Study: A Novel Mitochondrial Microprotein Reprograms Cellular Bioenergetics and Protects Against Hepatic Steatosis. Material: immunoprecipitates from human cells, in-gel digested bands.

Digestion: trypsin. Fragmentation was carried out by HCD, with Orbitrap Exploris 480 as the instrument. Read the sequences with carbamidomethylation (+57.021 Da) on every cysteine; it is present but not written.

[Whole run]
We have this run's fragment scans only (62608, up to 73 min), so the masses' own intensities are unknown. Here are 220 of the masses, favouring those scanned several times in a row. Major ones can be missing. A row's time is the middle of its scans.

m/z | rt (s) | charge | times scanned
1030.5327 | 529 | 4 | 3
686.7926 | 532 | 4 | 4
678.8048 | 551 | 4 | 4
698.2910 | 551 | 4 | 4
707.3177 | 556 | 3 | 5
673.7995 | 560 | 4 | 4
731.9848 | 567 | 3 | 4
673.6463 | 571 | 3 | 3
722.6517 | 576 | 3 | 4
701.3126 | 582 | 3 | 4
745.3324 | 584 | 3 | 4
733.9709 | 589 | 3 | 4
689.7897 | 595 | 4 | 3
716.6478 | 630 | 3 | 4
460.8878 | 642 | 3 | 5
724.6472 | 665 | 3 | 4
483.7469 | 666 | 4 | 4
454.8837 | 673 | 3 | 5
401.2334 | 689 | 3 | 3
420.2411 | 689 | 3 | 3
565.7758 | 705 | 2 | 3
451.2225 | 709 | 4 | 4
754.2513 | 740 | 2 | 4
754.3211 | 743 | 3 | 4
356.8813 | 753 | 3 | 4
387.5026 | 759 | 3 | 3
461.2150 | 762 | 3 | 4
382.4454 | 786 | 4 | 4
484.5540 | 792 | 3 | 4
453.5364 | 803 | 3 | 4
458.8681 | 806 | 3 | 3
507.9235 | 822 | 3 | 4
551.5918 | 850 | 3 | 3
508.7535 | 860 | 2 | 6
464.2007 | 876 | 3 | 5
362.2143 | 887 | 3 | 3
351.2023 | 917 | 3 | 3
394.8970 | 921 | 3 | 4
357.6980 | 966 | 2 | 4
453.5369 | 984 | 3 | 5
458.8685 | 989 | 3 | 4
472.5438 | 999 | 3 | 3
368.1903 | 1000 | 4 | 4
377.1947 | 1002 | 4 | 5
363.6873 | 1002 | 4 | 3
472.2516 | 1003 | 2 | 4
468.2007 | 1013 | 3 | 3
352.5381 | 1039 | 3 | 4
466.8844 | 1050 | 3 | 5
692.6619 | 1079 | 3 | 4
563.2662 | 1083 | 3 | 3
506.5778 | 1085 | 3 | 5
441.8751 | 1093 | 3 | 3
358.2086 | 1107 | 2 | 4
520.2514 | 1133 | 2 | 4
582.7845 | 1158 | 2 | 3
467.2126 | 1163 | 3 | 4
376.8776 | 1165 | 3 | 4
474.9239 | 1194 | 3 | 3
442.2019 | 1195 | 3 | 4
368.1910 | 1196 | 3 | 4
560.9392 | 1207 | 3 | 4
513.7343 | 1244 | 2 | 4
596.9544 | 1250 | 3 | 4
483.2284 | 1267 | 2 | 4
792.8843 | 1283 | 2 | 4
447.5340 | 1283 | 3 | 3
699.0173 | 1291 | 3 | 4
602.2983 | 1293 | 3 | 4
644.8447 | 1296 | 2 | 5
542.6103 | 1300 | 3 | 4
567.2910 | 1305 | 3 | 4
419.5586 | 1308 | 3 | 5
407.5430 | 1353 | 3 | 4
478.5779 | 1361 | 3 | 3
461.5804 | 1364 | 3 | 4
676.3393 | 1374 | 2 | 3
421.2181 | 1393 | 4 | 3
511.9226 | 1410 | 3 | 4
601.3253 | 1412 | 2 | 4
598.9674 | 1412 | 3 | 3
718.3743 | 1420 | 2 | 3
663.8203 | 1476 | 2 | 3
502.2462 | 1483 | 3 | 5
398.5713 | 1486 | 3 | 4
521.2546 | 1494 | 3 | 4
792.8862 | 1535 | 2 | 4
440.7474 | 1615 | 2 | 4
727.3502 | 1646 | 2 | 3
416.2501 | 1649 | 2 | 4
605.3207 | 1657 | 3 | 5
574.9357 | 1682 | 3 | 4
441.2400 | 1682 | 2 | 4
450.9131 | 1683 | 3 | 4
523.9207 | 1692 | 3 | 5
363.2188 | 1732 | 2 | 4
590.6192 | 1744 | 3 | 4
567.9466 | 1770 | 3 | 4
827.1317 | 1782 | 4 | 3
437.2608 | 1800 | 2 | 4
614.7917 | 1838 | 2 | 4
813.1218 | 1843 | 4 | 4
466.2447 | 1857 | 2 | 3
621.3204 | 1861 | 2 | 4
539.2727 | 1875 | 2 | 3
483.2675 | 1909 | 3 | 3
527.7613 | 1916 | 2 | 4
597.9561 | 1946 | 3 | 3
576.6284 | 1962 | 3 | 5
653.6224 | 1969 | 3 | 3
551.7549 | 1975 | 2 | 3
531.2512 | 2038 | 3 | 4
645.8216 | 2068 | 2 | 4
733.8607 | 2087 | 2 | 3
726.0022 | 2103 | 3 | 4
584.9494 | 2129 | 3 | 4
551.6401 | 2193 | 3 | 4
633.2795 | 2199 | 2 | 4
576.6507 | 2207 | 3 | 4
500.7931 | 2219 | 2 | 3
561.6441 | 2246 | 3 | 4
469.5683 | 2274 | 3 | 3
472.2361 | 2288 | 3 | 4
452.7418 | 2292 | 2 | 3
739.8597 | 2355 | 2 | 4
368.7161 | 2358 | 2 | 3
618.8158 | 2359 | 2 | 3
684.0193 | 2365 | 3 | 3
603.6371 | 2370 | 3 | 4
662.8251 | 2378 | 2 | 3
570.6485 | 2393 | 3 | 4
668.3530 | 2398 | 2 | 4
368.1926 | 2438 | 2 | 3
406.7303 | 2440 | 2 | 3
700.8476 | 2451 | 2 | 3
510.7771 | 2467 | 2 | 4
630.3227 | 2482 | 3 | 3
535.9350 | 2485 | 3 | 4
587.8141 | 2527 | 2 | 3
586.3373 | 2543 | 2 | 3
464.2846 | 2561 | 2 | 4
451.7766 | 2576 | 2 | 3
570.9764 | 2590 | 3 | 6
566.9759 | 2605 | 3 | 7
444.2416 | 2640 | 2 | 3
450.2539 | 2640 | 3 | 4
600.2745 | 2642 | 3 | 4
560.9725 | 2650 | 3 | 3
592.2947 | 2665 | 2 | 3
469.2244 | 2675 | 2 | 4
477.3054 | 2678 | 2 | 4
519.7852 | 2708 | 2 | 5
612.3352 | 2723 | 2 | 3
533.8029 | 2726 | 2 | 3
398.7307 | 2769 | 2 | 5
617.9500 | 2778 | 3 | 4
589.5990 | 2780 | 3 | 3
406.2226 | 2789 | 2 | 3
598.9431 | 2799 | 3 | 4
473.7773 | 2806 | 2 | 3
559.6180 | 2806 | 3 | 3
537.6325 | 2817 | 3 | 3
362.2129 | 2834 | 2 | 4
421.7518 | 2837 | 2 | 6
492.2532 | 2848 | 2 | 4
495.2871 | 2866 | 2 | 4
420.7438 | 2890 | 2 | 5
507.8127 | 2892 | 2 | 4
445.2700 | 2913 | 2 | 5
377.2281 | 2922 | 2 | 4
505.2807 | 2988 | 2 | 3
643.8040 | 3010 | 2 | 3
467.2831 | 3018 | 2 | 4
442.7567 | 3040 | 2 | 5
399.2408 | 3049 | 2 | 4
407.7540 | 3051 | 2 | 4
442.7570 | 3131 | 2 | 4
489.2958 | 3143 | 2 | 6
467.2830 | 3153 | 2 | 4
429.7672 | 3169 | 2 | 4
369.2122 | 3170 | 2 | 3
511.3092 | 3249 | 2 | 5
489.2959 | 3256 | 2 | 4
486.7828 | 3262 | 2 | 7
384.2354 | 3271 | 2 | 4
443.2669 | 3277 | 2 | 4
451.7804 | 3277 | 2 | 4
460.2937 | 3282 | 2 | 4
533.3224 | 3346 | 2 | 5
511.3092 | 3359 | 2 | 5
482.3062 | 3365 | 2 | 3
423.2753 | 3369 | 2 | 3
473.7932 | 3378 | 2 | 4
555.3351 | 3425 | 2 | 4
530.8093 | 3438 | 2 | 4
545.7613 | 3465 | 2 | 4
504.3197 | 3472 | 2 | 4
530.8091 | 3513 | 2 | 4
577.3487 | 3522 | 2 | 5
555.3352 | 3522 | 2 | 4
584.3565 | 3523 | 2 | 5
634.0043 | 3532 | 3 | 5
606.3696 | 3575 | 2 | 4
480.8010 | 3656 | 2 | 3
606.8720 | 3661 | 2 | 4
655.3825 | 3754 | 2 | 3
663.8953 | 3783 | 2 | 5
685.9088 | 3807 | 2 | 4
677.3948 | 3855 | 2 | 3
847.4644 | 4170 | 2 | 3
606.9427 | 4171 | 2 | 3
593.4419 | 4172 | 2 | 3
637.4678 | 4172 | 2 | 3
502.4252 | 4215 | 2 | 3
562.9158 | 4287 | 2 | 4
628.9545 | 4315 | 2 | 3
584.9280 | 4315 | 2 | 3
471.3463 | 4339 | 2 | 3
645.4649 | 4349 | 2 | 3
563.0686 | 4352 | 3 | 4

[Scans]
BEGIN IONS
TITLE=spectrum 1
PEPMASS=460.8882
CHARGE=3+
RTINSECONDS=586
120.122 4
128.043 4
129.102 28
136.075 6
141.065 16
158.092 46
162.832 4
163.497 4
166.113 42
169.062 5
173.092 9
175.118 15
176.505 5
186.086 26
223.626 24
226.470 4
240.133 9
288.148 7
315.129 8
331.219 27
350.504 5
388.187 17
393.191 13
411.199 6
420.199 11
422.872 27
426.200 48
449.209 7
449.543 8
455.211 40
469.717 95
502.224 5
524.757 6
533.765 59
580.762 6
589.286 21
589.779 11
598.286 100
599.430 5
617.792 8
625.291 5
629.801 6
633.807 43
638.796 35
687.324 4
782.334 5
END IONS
Peptide call: NAEKYAEEDRR
Est. probability: 99%
What each peak is:
y1: 175.118
y2: 331.219
y2²⁺: 166.113
y3²⁺: 223.626
y4²⁺: 288.148
y6²⁺: 388.187
y7²⁺: 469.717
y8²⁺: 533.765
y9²⁺: 598.286
y10²⁺: 633.807
y10³⁺: 422.872
b2: 186.086
b3: 315.129
y8-H2O²⁺: 524.757
y9-H2O²⁺: 589.286
y9-NH3²⁺: 589.779
y10-NH3²⁺: 625.291
b2-NH3: 169.062
b4-NH3: 426.200
a2: 158.092
parent-NH3³⁺: 455.211
imm Y: 136.075

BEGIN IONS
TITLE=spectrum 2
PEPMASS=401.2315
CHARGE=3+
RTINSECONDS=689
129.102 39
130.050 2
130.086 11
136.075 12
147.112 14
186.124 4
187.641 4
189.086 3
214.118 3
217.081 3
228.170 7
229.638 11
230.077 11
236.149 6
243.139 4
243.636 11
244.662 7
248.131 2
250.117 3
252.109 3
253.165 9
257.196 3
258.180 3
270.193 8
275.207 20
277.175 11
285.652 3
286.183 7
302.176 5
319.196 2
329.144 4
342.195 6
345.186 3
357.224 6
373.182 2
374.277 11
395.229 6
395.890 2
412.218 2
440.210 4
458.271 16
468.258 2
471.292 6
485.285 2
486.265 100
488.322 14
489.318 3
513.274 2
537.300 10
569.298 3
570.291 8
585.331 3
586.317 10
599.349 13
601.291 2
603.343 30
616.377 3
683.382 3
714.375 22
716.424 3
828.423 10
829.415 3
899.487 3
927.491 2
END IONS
Peptide call: LRSEIDNVKK
Est. probability: 90%
What each peak is:
y1: 147.112
y2: 275.207
y3: 374.277
y3²⁺: 187.641
y4: 488.322
y4²⁺: 244.662
y5: 603.343
y5²⁺: 302.176
y6: 716.424
b2: 270.193
b3: 357.224
b4: 486.265
b4²⁺: 243.636
b5: 599.349
b6: 714.375
b7: 828.423
b8: 927.491
y1-H2O: 129.102
y1-NH3: 130.086
y2-H2O: 257.196
y2-NH3: 258.180
y4-NH3: 471.292
y4-NH3²⁺: 236.149
y5-H2O: 585.331
y5-NH3: 586.317
b2-NH3: 253.165
b4-H2O: 468.258
a4: 458.271
a8: 899.487
parent-H2O³⁺: 395.229
internal NV-CO: 186.124
internal SE-CO: 189.086
internal NV: 214.118
internal SE: 217.081
internal VK: 228.170
internal DN: 230.077
internal DNV: 329.144
internal RSE: 373.182

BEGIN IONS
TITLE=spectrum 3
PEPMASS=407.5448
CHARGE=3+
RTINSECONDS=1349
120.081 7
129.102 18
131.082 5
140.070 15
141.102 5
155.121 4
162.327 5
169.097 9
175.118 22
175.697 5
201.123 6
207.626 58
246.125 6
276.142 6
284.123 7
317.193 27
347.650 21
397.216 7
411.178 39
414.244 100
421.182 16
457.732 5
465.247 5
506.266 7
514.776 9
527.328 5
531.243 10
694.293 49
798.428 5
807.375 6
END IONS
Peptide call: CIHPADIPAAR
Est. probability: 99%
What each peak is:
y1: 175.118
y3: 317.193
y4: 414.244
y4²⁺: 207.626
y5: 527.328
b3: 411.178
b6: 694.293
b6²⁺: 347.650
b7: 807.375
y4-NH3: 397.216
y9-H2O²⁺: 465.247
a2: 246.125
internal PA-CO: 141.102
internal PA: 169.097
internal PAD: 284.123
internal HPAD: 421.182

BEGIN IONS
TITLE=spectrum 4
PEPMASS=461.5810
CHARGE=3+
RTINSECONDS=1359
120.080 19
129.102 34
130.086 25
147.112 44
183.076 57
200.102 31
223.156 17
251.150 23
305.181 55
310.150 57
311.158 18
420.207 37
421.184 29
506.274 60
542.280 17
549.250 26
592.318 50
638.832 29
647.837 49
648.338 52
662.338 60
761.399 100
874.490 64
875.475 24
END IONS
Peptide call: AQTAHIVLEDGTK
Est. probability: 99%
What each peak is:
y1: 147.112
y3: 305.181
y4: 420.207
y5: 549.250
y6: 662.338
y7: 761.399
y8: 874.490
y9²⁺: 506.274
y11²⁺: 592.318
b2: 200.102
y1-H2O: 129.102
y1-NH3: 130.086
y12-NH3²⁺: 647.837
b2-NH3: 183.076
internal HI-CO: 223.156
internal HI: 251.150
internal TAH: 310.150
y12-NH3²⁺ M+1: 648.338

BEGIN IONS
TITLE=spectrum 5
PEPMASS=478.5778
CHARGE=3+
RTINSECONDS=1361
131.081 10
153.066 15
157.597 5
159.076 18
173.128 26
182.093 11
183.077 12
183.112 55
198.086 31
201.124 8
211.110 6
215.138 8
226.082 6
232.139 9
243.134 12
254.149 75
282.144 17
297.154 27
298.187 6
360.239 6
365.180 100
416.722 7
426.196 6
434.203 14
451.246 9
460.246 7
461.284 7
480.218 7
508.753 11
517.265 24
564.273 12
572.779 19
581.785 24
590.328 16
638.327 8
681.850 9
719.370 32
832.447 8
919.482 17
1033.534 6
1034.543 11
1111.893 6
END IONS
Peptide call: ASLENSLEETKGR
Est. probability: 99%
What each peak is:
y2: 232.139
y3: 360.239
y4: 461.284
y5: 590.328
y6: 719.370
y7: 832.447
y7²⁺: 416.722
y8: 919.482
y8²⁺: 460.246
y9: 1033.534
y9²⁺: 517.265
y10²⁺: 581.785
y11²⁺: 638.327
y12²⁺: 681.850
b2: 159.076
y8-H2O²⁺: 451.246
y9-NH3²⁺: 508.753
y10-H2O²⁺: 572.779
b3-H2O: 254.149
a2: 131.081
internal SL-CO: 173.128
internal SL-H2O: 183.112
internal SL: 201.124
internal LE-CO: 215.138
internal LE: 243.134

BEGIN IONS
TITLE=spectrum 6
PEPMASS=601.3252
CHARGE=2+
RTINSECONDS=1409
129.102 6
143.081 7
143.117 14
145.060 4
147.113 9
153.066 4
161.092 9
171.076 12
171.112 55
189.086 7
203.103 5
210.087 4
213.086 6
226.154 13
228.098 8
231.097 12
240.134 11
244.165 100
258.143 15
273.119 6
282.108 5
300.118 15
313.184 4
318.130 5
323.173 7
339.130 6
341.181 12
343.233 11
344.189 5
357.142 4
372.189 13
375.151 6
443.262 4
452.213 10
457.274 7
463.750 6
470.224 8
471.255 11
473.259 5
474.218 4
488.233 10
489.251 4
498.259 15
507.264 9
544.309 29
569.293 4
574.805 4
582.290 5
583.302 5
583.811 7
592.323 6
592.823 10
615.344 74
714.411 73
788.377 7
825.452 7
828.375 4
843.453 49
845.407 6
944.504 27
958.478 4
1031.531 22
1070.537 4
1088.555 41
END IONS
Peptide call: LGSTEVASNVPK
Est. probability: 99%
What each peak is:
y1: 147.113
y2: 244.165
y3: 343.233
y4: 457.274
y5: 544.309
y6: 615.344
y7: 714.411
y8: 843.453
y9: 944.504
y10: 1031.531
y11: 1088.555
b2: 171.112
b3: 258.143
b5: 488.233
b10: 958.478
y1-H2O: 129.102
y2-H2O: 226.154
y8-H2O: 825.452
y9-H2O²⁺: 463.750
y10-H2O²⁺: 507.264
y11-H2O: 1070.537
b3-H2O: 240.134
b4-H2O: 341.181
b5-H2O: 470.224
b6-H2O: 569.293
a2: 143.117
parent-H2O²⁺: 592.323
internal GS: 145.060
internal ST-CO: 161.092
internal ST-H2O: 171.076
internal ST: 189.086
internal TE-CO: 203.103
internal TE-H2O: 213.086
internal TE: 231.097
internal ASN: 273.119
internal STE-H2O: 300.118
internal STE: 318.130
internal VASN: 372.189
internal GSTE: 375.151

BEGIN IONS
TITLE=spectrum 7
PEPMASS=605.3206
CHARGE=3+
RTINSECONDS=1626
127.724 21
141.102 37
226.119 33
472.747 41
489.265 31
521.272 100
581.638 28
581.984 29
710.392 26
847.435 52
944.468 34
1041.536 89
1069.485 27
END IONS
Peptide call: APQVYTIPPPKEQM(ox)AK
Est. probability: 60%
Not ruled out: another sequence or form, probability 40%
What each peak is:
y7: 847.435
y8: 944.468
y8²⁺: 472.747
y9: 1041.536
y9²⁺: 521.272
y15³⁺: 581.638
a2: 141.102
internal PQ: 226.119

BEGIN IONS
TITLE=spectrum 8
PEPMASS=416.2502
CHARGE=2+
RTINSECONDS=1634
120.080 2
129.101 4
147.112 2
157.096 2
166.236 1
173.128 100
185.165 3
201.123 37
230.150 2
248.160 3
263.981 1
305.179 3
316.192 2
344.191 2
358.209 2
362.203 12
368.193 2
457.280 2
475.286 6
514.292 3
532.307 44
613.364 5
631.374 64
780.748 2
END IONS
Peptide call: SLVGLGGTK
Est. probability: 99%
What each peak is:
y1: 147.112
y2: 248.160
y3: 305.179
y4: 362.203
y5: 475.286
y6: 532.307
y7: 631.374
y7²⁺: 316.192
b2: 201.123
y1-H2O: 129.101
y2-H2O: 230.150
y4-H2O: 344.191
y5-H2O: 457.280
y6-H2O: 514.292
y7-H2O: 613.364
a2: 173.128
internal VG: 157.096

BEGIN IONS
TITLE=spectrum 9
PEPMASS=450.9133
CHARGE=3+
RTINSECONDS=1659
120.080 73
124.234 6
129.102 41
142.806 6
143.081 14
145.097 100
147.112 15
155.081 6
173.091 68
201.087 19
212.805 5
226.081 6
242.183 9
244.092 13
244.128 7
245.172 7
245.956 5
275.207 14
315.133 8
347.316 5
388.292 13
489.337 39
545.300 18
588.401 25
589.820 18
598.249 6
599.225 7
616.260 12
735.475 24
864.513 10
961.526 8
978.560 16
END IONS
Peptide call: TAAENEFVTLKK
Est. probability: 99%
What each peak is:
y1: 147.112
y2: 275.207
y3: 388.292
y4: 489.337
y4²⁺: 245.172
y5: 588.401
y6: 735.475
y7: 864.513
y8: 978.560
y10²⁺: 589.820
b2: 173.091
b3: 244.128
b6: 616.260
y1-H2O: 129.102
y8-NH3: 961.526
y9-H2O²⁺: 545.300
b2-H2O: 155.081
b6-H2O: 598.249
b6-NH3: 599.225
a2: 145.097
internal AA: 143.081
internal AE: 201.087
internal EN-H2O: 226.081
internal EN: 244.092
imm F: 120.080

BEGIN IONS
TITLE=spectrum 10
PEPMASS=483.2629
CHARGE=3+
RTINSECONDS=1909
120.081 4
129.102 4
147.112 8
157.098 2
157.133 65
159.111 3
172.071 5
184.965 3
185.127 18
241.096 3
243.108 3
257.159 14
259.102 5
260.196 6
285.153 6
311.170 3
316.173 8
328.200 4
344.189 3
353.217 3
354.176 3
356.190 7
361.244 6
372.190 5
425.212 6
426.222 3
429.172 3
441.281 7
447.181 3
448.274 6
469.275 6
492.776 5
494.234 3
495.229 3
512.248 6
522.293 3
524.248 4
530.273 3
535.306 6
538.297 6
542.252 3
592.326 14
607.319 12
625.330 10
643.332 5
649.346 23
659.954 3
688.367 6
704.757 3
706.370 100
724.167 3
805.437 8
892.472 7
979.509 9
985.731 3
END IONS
Peptide call: AIGGGLSSVGGGSSTIK
Est. probability: 99%
What each peak is:
y1: 147.112
y2: 260.196
y3: 361.244
y4: 448.274
y5: 535.306
y6: 592.326
y7: 649.346
y8: 706.370
y9: 805.437
y10: 892.472
y11: 979.509
b2: 185.127
b5: 356.190
b6: 469.275
b8: 643.332
y1-H2O: 129.102
y7-H2O²⁺: 316.173
y8-H2O: 688.367
b7-H2O: 538.297
b8-H2O: 625.330
a2: 157.133
a6: 441.281
internal VG: 157.098
internal GGG: 172.071
internal GGGS: 259.102
internal IGGG: 285.153

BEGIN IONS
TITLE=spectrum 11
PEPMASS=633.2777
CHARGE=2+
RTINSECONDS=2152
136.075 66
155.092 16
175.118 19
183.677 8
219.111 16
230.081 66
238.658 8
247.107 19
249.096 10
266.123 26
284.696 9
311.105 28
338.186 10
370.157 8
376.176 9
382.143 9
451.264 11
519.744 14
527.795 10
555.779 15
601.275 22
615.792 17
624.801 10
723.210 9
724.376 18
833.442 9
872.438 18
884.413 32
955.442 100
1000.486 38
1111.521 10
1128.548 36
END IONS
Peptide call: YM(ox)ACCLLYR
Est. probability: 99%
What each peak is:
y1: 175.118
y2: 338.186
y3: 451.264
y5: 724.376
y6: 884.413
y7: 955.442
b2: 311.105
b3: 382.143
b2-CH4SO: 247.107
parent-CH4SO²⁺: 601.275
imm Y: 136.075

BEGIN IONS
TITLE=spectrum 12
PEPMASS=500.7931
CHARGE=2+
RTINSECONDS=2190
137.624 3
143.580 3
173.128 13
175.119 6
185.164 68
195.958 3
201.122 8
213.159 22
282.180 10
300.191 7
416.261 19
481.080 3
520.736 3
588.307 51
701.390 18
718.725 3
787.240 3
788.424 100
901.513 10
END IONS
Peptide call: VLSIGDGIAR
Est. probability: 99%
What each peak is:
y1: 175.119
y4: 416.261
y6: 588.307
y7: 701.390
y8: 788.424
y9: 901.513
b2: 213.159
b3: 300.191
b3-H2O: 282.180
a2: 185.164
internal LS-CO: 173.128
internal LS: 201.122

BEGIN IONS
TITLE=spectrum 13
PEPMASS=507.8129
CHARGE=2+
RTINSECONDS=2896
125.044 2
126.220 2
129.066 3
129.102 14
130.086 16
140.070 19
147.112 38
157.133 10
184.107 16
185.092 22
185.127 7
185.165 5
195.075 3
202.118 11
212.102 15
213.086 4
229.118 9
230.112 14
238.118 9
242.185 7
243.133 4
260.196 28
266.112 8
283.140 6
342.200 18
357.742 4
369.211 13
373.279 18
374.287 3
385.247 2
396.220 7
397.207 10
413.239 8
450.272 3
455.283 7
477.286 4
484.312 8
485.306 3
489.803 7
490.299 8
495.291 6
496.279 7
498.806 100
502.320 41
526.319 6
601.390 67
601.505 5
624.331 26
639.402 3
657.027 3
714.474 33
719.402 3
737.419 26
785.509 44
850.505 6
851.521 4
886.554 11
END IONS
Peptide call: QTALVELLK
Est. probability: 99%
What each peak is:
y1: 147.112
y2: 260.196
y3: 373.279
y4: 502.320
y5: 601.390
y6: 714.474
y6²⁺: 357.742
y7: 785.509
y8: 886.554
b2: 230.112
y1-H2O: 129.102
y1-NH3: 130.086
y2-H2O: 242.185
y4-H2O: 484.312
b2-H2O: 212.102
b2-NH3: 213.086
b3-H2O: 283.140
b4-H2O: 396.220
b4-NH3: 397.207
b5-H2O: 495.291
b5-NH3: 496.279
b6-H2O: 624.331
b7-H2O: 737.419
b8-H2O: 850.505
a2: 202.118
parent-H2O²⁺: 498.806
internal AL-CO: 157.133
internal AL: 185.127
internal VE: 229.118
internal EL: 243.133
internal LVE: 342.200
internal ALVE: 413.239
internal LVEL: 455.283

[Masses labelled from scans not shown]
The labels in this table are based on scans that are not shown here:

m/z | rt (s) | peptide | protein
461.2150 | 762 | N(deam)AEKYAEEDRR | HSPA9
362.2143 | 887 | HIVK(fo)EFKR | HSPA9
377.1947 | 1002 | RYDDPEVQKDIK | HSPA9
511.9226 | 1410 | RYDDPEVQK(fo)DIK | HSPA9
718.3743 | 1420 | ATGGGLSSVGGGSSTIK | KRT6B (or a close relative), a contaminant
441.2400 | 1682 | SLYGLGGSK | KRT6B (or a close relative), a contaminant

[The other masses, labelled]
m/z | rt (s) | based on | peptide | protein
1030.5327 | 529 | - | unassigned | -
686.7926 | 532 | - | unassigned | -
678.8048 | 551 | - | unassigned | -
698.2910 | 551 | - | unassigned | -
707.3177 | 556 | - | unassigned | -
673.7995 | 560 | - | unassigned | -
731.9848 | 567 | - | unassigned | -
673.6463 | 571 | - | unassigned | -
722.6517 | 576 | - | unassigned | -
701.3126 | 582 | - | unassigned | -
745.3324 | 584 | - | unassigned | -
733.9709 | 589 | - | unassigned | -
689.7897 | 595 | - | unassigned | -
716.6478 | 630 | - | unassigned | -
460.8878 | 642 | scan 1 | NAEKYAEEDRR | HSPA9
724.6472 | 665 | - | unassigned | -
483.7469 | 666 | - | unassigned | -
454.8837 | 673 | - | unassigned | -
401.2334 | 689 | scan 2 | LRSEIDNVKK | KRT1 (or a close relative), a contaminant
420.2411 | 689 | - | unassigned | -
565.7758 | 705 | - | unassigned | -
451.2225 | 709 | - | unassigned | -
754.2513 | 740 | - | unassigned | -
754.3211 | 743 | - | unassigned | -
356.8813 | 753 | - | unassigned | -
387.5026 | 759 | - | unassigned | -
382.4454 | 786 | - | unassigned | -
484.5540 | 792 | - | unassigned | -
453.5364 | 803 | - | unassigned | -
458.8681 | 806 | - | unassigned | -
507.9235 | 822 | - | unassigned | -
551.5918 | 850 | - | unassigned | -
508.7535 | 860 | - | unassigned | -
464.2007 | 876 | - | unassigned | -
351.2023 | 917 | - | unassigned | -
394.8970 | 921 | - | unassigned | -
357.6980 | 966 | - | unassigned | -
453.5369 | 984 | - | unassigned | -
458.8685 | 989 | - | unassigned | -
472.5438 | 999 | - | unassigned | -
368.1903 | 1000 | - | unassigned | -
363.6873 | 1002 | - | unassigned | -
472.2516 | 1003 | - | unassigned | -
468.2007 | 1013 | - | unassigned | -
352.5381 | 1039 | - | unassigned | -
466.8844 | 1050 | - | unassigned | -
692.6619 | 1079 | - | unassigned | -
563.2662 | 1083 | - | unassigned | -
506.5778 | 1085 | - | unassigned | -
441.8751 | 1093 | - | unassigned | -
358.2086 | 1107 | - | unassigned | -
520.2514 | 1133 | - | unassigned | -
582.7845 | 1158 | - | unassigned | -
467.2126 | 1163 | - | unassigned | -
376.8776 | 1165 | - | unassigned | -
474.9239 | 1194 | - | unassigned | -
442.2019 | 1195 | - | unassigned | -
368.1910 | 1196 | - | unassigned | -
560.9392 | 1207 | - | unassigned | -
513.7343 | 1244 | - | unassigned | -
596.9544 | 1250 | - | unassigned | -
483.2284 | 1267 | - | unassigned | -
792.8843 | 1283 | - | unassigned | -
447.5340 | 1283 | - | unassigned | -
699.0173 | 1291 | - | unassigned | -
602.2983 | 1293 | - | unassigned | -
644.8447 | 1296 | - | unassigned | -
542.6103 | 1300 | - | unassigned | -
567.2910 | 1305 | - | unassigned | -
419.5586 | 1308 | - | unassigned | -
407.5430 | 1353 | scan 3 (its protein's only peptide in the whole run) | CIHPADIPAAR | THNSL1 (rests on one peptide)
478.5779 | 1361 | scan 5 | ASLENSLEETKGR | KRT16 (or a close relative), a contaminant
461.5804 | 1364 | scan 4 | AQTAHIVLEDGTK | CPS1
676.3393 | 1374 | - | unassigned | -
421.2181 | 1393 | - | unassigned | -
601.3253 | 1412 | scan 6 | LGSTEVASNVPK | YTHDF2
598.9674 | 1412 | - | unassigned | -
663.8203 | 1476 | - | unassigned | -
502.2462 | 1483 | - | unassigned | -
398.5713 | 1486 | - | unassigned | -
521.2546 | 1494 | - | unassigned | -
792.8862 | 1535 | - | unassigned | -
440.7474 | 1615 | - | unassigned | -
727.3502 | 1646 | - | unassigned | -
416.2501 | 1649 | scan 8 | SLVGLGGTK | KRT2 (or a close relative), a contaminant
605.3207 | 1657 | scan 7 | APQVYTIPPPKEQM(ox)AK (uncertain) | -
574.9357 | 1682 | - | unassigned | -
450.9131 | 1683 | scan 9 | TAAENEFVTLKK | KRT6B (or a close relative), a contaminant
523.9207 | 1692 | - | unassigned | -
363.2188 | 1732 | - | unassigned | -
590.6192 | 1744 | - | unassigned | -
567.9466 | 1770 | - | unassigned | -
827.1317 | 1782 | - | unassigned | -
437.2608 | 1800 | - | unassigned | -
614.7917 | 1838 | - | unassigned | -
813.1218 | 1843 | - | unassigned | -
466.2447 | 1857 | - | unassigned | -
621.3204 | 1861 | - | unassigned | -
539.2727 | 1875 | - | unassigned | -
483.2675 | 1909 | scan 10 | AIGGGLSSVGGGSSTIK | KRT6C (or a close relative), a contaminant
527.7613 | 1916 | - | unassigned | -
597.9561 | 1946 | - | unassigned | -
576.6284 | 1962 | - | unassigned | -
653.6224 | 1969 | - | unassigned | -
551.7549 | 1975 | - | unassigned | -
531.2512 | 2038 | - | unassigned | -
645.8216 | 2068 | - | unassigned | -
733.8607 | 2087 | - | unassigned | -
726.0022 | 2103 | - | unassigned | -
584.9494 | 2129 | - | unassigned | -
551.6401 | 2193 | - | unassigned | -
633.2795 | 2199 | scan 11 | YM(ox)ACCLLYR | TUBA1A (or a close relative)
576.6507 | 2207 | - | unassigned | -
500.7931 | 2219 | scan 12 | VLSIGDGIAR | ATP5F1A
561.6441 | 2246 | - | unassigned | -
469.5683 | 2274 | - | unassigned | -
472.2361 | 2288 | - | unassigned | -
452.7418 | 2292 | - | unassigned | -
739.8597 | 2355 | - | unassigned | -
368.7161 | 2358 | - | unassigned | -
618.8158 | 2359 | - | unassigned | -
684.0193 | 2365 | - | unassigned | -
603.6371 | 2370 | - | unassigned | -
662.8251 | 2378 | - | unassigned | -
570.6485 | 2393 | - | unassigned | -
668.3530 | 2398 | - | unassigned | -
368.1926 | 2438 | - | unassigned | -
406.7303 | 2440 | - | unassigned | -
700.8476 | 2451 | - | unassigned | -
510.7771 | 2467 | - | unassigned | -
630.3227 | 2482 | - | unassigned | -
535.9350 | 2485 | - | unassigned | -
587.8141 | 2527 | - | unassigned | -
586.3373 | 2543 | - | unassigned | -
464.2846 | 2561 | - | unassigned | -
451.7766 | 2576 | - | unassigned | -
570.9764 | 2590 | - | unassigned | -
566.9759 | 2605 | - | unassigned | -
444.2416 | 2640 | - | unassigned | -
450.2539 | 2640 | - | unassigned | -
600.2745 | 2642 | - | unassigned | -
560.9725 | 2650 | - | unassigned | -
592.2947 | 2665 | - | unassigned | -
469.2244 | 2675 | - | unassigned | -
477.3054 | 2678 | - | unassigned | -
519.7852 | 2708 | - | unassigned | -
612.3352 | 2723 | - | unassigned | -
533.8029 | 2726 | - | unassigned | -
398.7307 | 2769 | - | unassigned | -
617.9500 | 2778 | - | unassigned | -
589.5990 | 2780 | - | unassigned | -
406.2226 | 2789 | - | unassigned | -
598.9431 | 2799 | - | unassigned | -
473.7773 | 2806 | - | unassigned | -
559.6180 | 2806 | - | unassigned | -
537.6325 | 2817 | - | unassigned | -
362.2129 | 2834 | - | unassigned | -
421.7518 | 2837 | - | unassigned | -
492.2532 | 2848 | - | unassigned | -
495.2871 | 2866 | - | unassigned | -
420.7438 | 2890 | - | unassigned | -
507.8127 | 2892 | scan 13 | QTALVELLK | ALB of Bos taurus, a contaminant
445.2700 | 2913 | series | likely an ethoxylated polymer, one of a series 44.026 Da apart in neutral mass | -
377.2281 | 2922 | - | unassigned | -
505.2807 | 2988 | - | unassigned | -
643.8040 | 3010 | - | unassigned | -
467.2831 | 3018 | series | likely an ethoxylated polymer, one of a series 44.026 Da apart in neutral mass | -
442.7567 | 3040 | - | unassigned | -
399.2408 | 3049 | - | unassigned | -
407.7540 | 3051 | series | likely an ethoxylated polymer, one of a series 44.026 Da apart in neutral mass | -
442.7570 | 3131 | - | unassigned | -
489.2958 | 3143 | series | likely an ethoxylated polymer, one of a series 44.026 Da apart in neutral mass | -
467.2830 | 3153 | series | likely an ethoxylated polymer, one of a series 44.026 Da apart in neutral mass | -
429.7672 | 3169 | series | likely an ethoxylated polymer, one of a series 44.026 Da apart in neutral mass | -
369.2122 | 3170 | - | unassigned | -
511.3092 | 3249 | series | likely an ethoxylated polymer, one of a series 44.026 Da apart in neutral mass | -
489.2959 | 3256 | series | likely an ethoxylated polymer, one of a series 44.026 Da apart in neutral mass | -
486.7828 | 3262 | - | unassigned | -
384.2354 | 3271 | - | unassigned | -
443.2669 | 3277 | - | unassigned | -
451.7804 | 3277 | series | likely an ethoxylated polymer, one of a series 44.026 Da apart in neutral mass | -
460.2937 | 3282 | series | likely an ethoxylated polymer, one of a series 44.026 Da apart in neutral mass | -
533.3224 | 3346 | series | likely an ethoxylated polymer, one of a series 44.026 Da apart in neutral mass | -
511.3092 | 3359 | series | likely an ethoxylated polymer, one of a series 44.026 Da apart in neutral mass | -
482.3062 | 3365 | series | likely an ethoxylated polymer, one of a series 44.026 Da apart in neutral mass | -
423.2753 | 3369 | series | likely an ethoxylated polymer, one of a series 44.026 Da apart in neutral mass | -
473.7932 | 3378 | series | likely an ethoxylated polymer, one of a series 44.026 Da apart in neutral mass | -
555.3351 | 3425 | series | likely an ethoxylated polymer, one of a series 44.026 Da apart in neutral mass | -
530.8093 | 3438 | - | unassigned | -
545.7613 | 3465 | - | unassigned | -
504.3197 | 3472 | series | likely an ethoxylated polymer, one of a series 44.026 Da apart in neutral mass | -
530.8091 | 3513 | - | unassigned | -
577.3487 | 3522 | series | likely an ethoxylated polymer, one of a series 44.026 Da apart in neutral mass | -
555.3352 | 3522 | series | likely an ethoxylated polymer, one of a series 44.026 Da apart in neutral mass | -
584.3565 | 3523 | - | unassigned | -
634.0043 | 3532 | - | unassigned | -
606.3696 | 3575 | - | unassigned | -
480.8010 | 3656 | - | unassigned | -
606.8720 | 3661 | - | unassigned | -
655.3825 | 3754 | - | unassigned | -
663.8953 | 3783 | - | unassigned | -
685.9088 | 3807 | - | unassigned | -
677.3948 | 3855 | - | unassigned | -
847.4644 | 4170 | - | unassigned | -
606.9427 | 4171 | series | likely an ethoxylated polymer, one of a series 44.026 Da apart in neutral mass | -
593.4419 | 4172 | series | likely an ethoxylated polymer, one of a series 44.026 Da apart in neutral mass | -
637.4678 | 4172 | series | likely an ethoxylated polymer, one of a series 44.026 Da apart in neutral mass | -
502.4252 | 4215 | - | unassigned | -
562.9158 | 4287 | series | likely an ethoxylated polymer, one of a series 44.026 Da apart in neutral mass | -
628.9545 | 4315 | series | likely an ethoxylated polymer, one of a series 44.026 Da apart in neutral mass | -
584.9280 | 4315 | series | likely an ethoxylated polymer, one of a series 44.026 Da apart in neutral mass | -
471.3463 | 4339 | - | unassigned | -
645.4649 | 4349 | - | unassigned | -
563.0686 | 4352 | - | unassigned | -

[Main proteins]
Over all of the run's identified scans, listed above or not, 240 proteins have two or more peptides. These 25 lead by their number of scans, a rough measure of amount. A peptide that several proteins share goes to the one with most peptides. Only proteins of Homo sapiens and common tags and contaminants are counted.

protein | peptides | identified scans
Stress-70 protein, mitochondrial (HSPA9, P38646) | 105 | 290
Desmoplakin (DSP, P15924) | 72 | 77
Keratin, type II cytoskeletal 1 (KRT1, P04264), a common contaminant | 48 | 65
Keratin, type II cytoskeletal 2 epidermal (KRT2, P35908), a common contaminant | 38 | 50
Keratin, type I cytoskeletal 9 (KRT9, P35527), a common contaminant | 26 | 46
Keratin, type I cytoskeletal 16 (KRT16, P08779), a common contaminant | 33 | 44
Keratin, type I cytoskeletal 10 (KRT10, P13645), a common contaminant | 33 | 44
Hornerin (HRNR, Q86YZ3), a common contaminant | 21 | 33
Keratin, type II cytoskeletal 6B (KRT6B, P04259), a common contaminant | 22 | 29
Endoplasmic reticulum chaperone BiP (HSPA5, P11021) | 21 | 28
Heat shock cognate 71 kDa protein (HSPA8, P11142) | 19 | 26
YTH domain-containing family protein 2 (YTHDF2, Q9Y5A9) | 15 | 26
Dolichyl-diphosphooligosaccharide--protein glycosyltransferase subunit 1 (RPN1, P04843) | 20 | 23
Keratin, type II cytoskeletal 5 (KRT5, P13647), a common contaminant | 17 | 20
Albumin (ALB, P02769, Bos taurus), a common contaminant | 17 | 20
Albumin (ALB, P02768) | 18 | 19
Carbamoyl-phosphate synthase [ammonia], mitochondrial (CPS1, P31327) | 18 | 19
Heat shock 70 kDa protein 1A (HSPA1A, P0DMV8) | 12 | 17
Succinate dehydrogenase [ubiquinone] flavoprotein subunit, mitochondrial (SDHA, P31040) | 12 | 15
Keratin, type I cytoskeletal 14 (KRT14, P02533), a common contaminant | 10 | 15
Prelamin-A/C (LMNA, P02545) | 14 | 14
Actin, cytoplasmic 2 (ACTG1, P63261) (or a close relative) | 13 | 14
Junction plakoglobin (JUP, P14923) | 12 | 14
Heat shock protein 75 kDa, mitochondrial (TRAP1, Q12931) | 12 | 14
Keratin, type I cytoskeletal 17 (KRT17, Q04695), a common contaminant | 9 | 14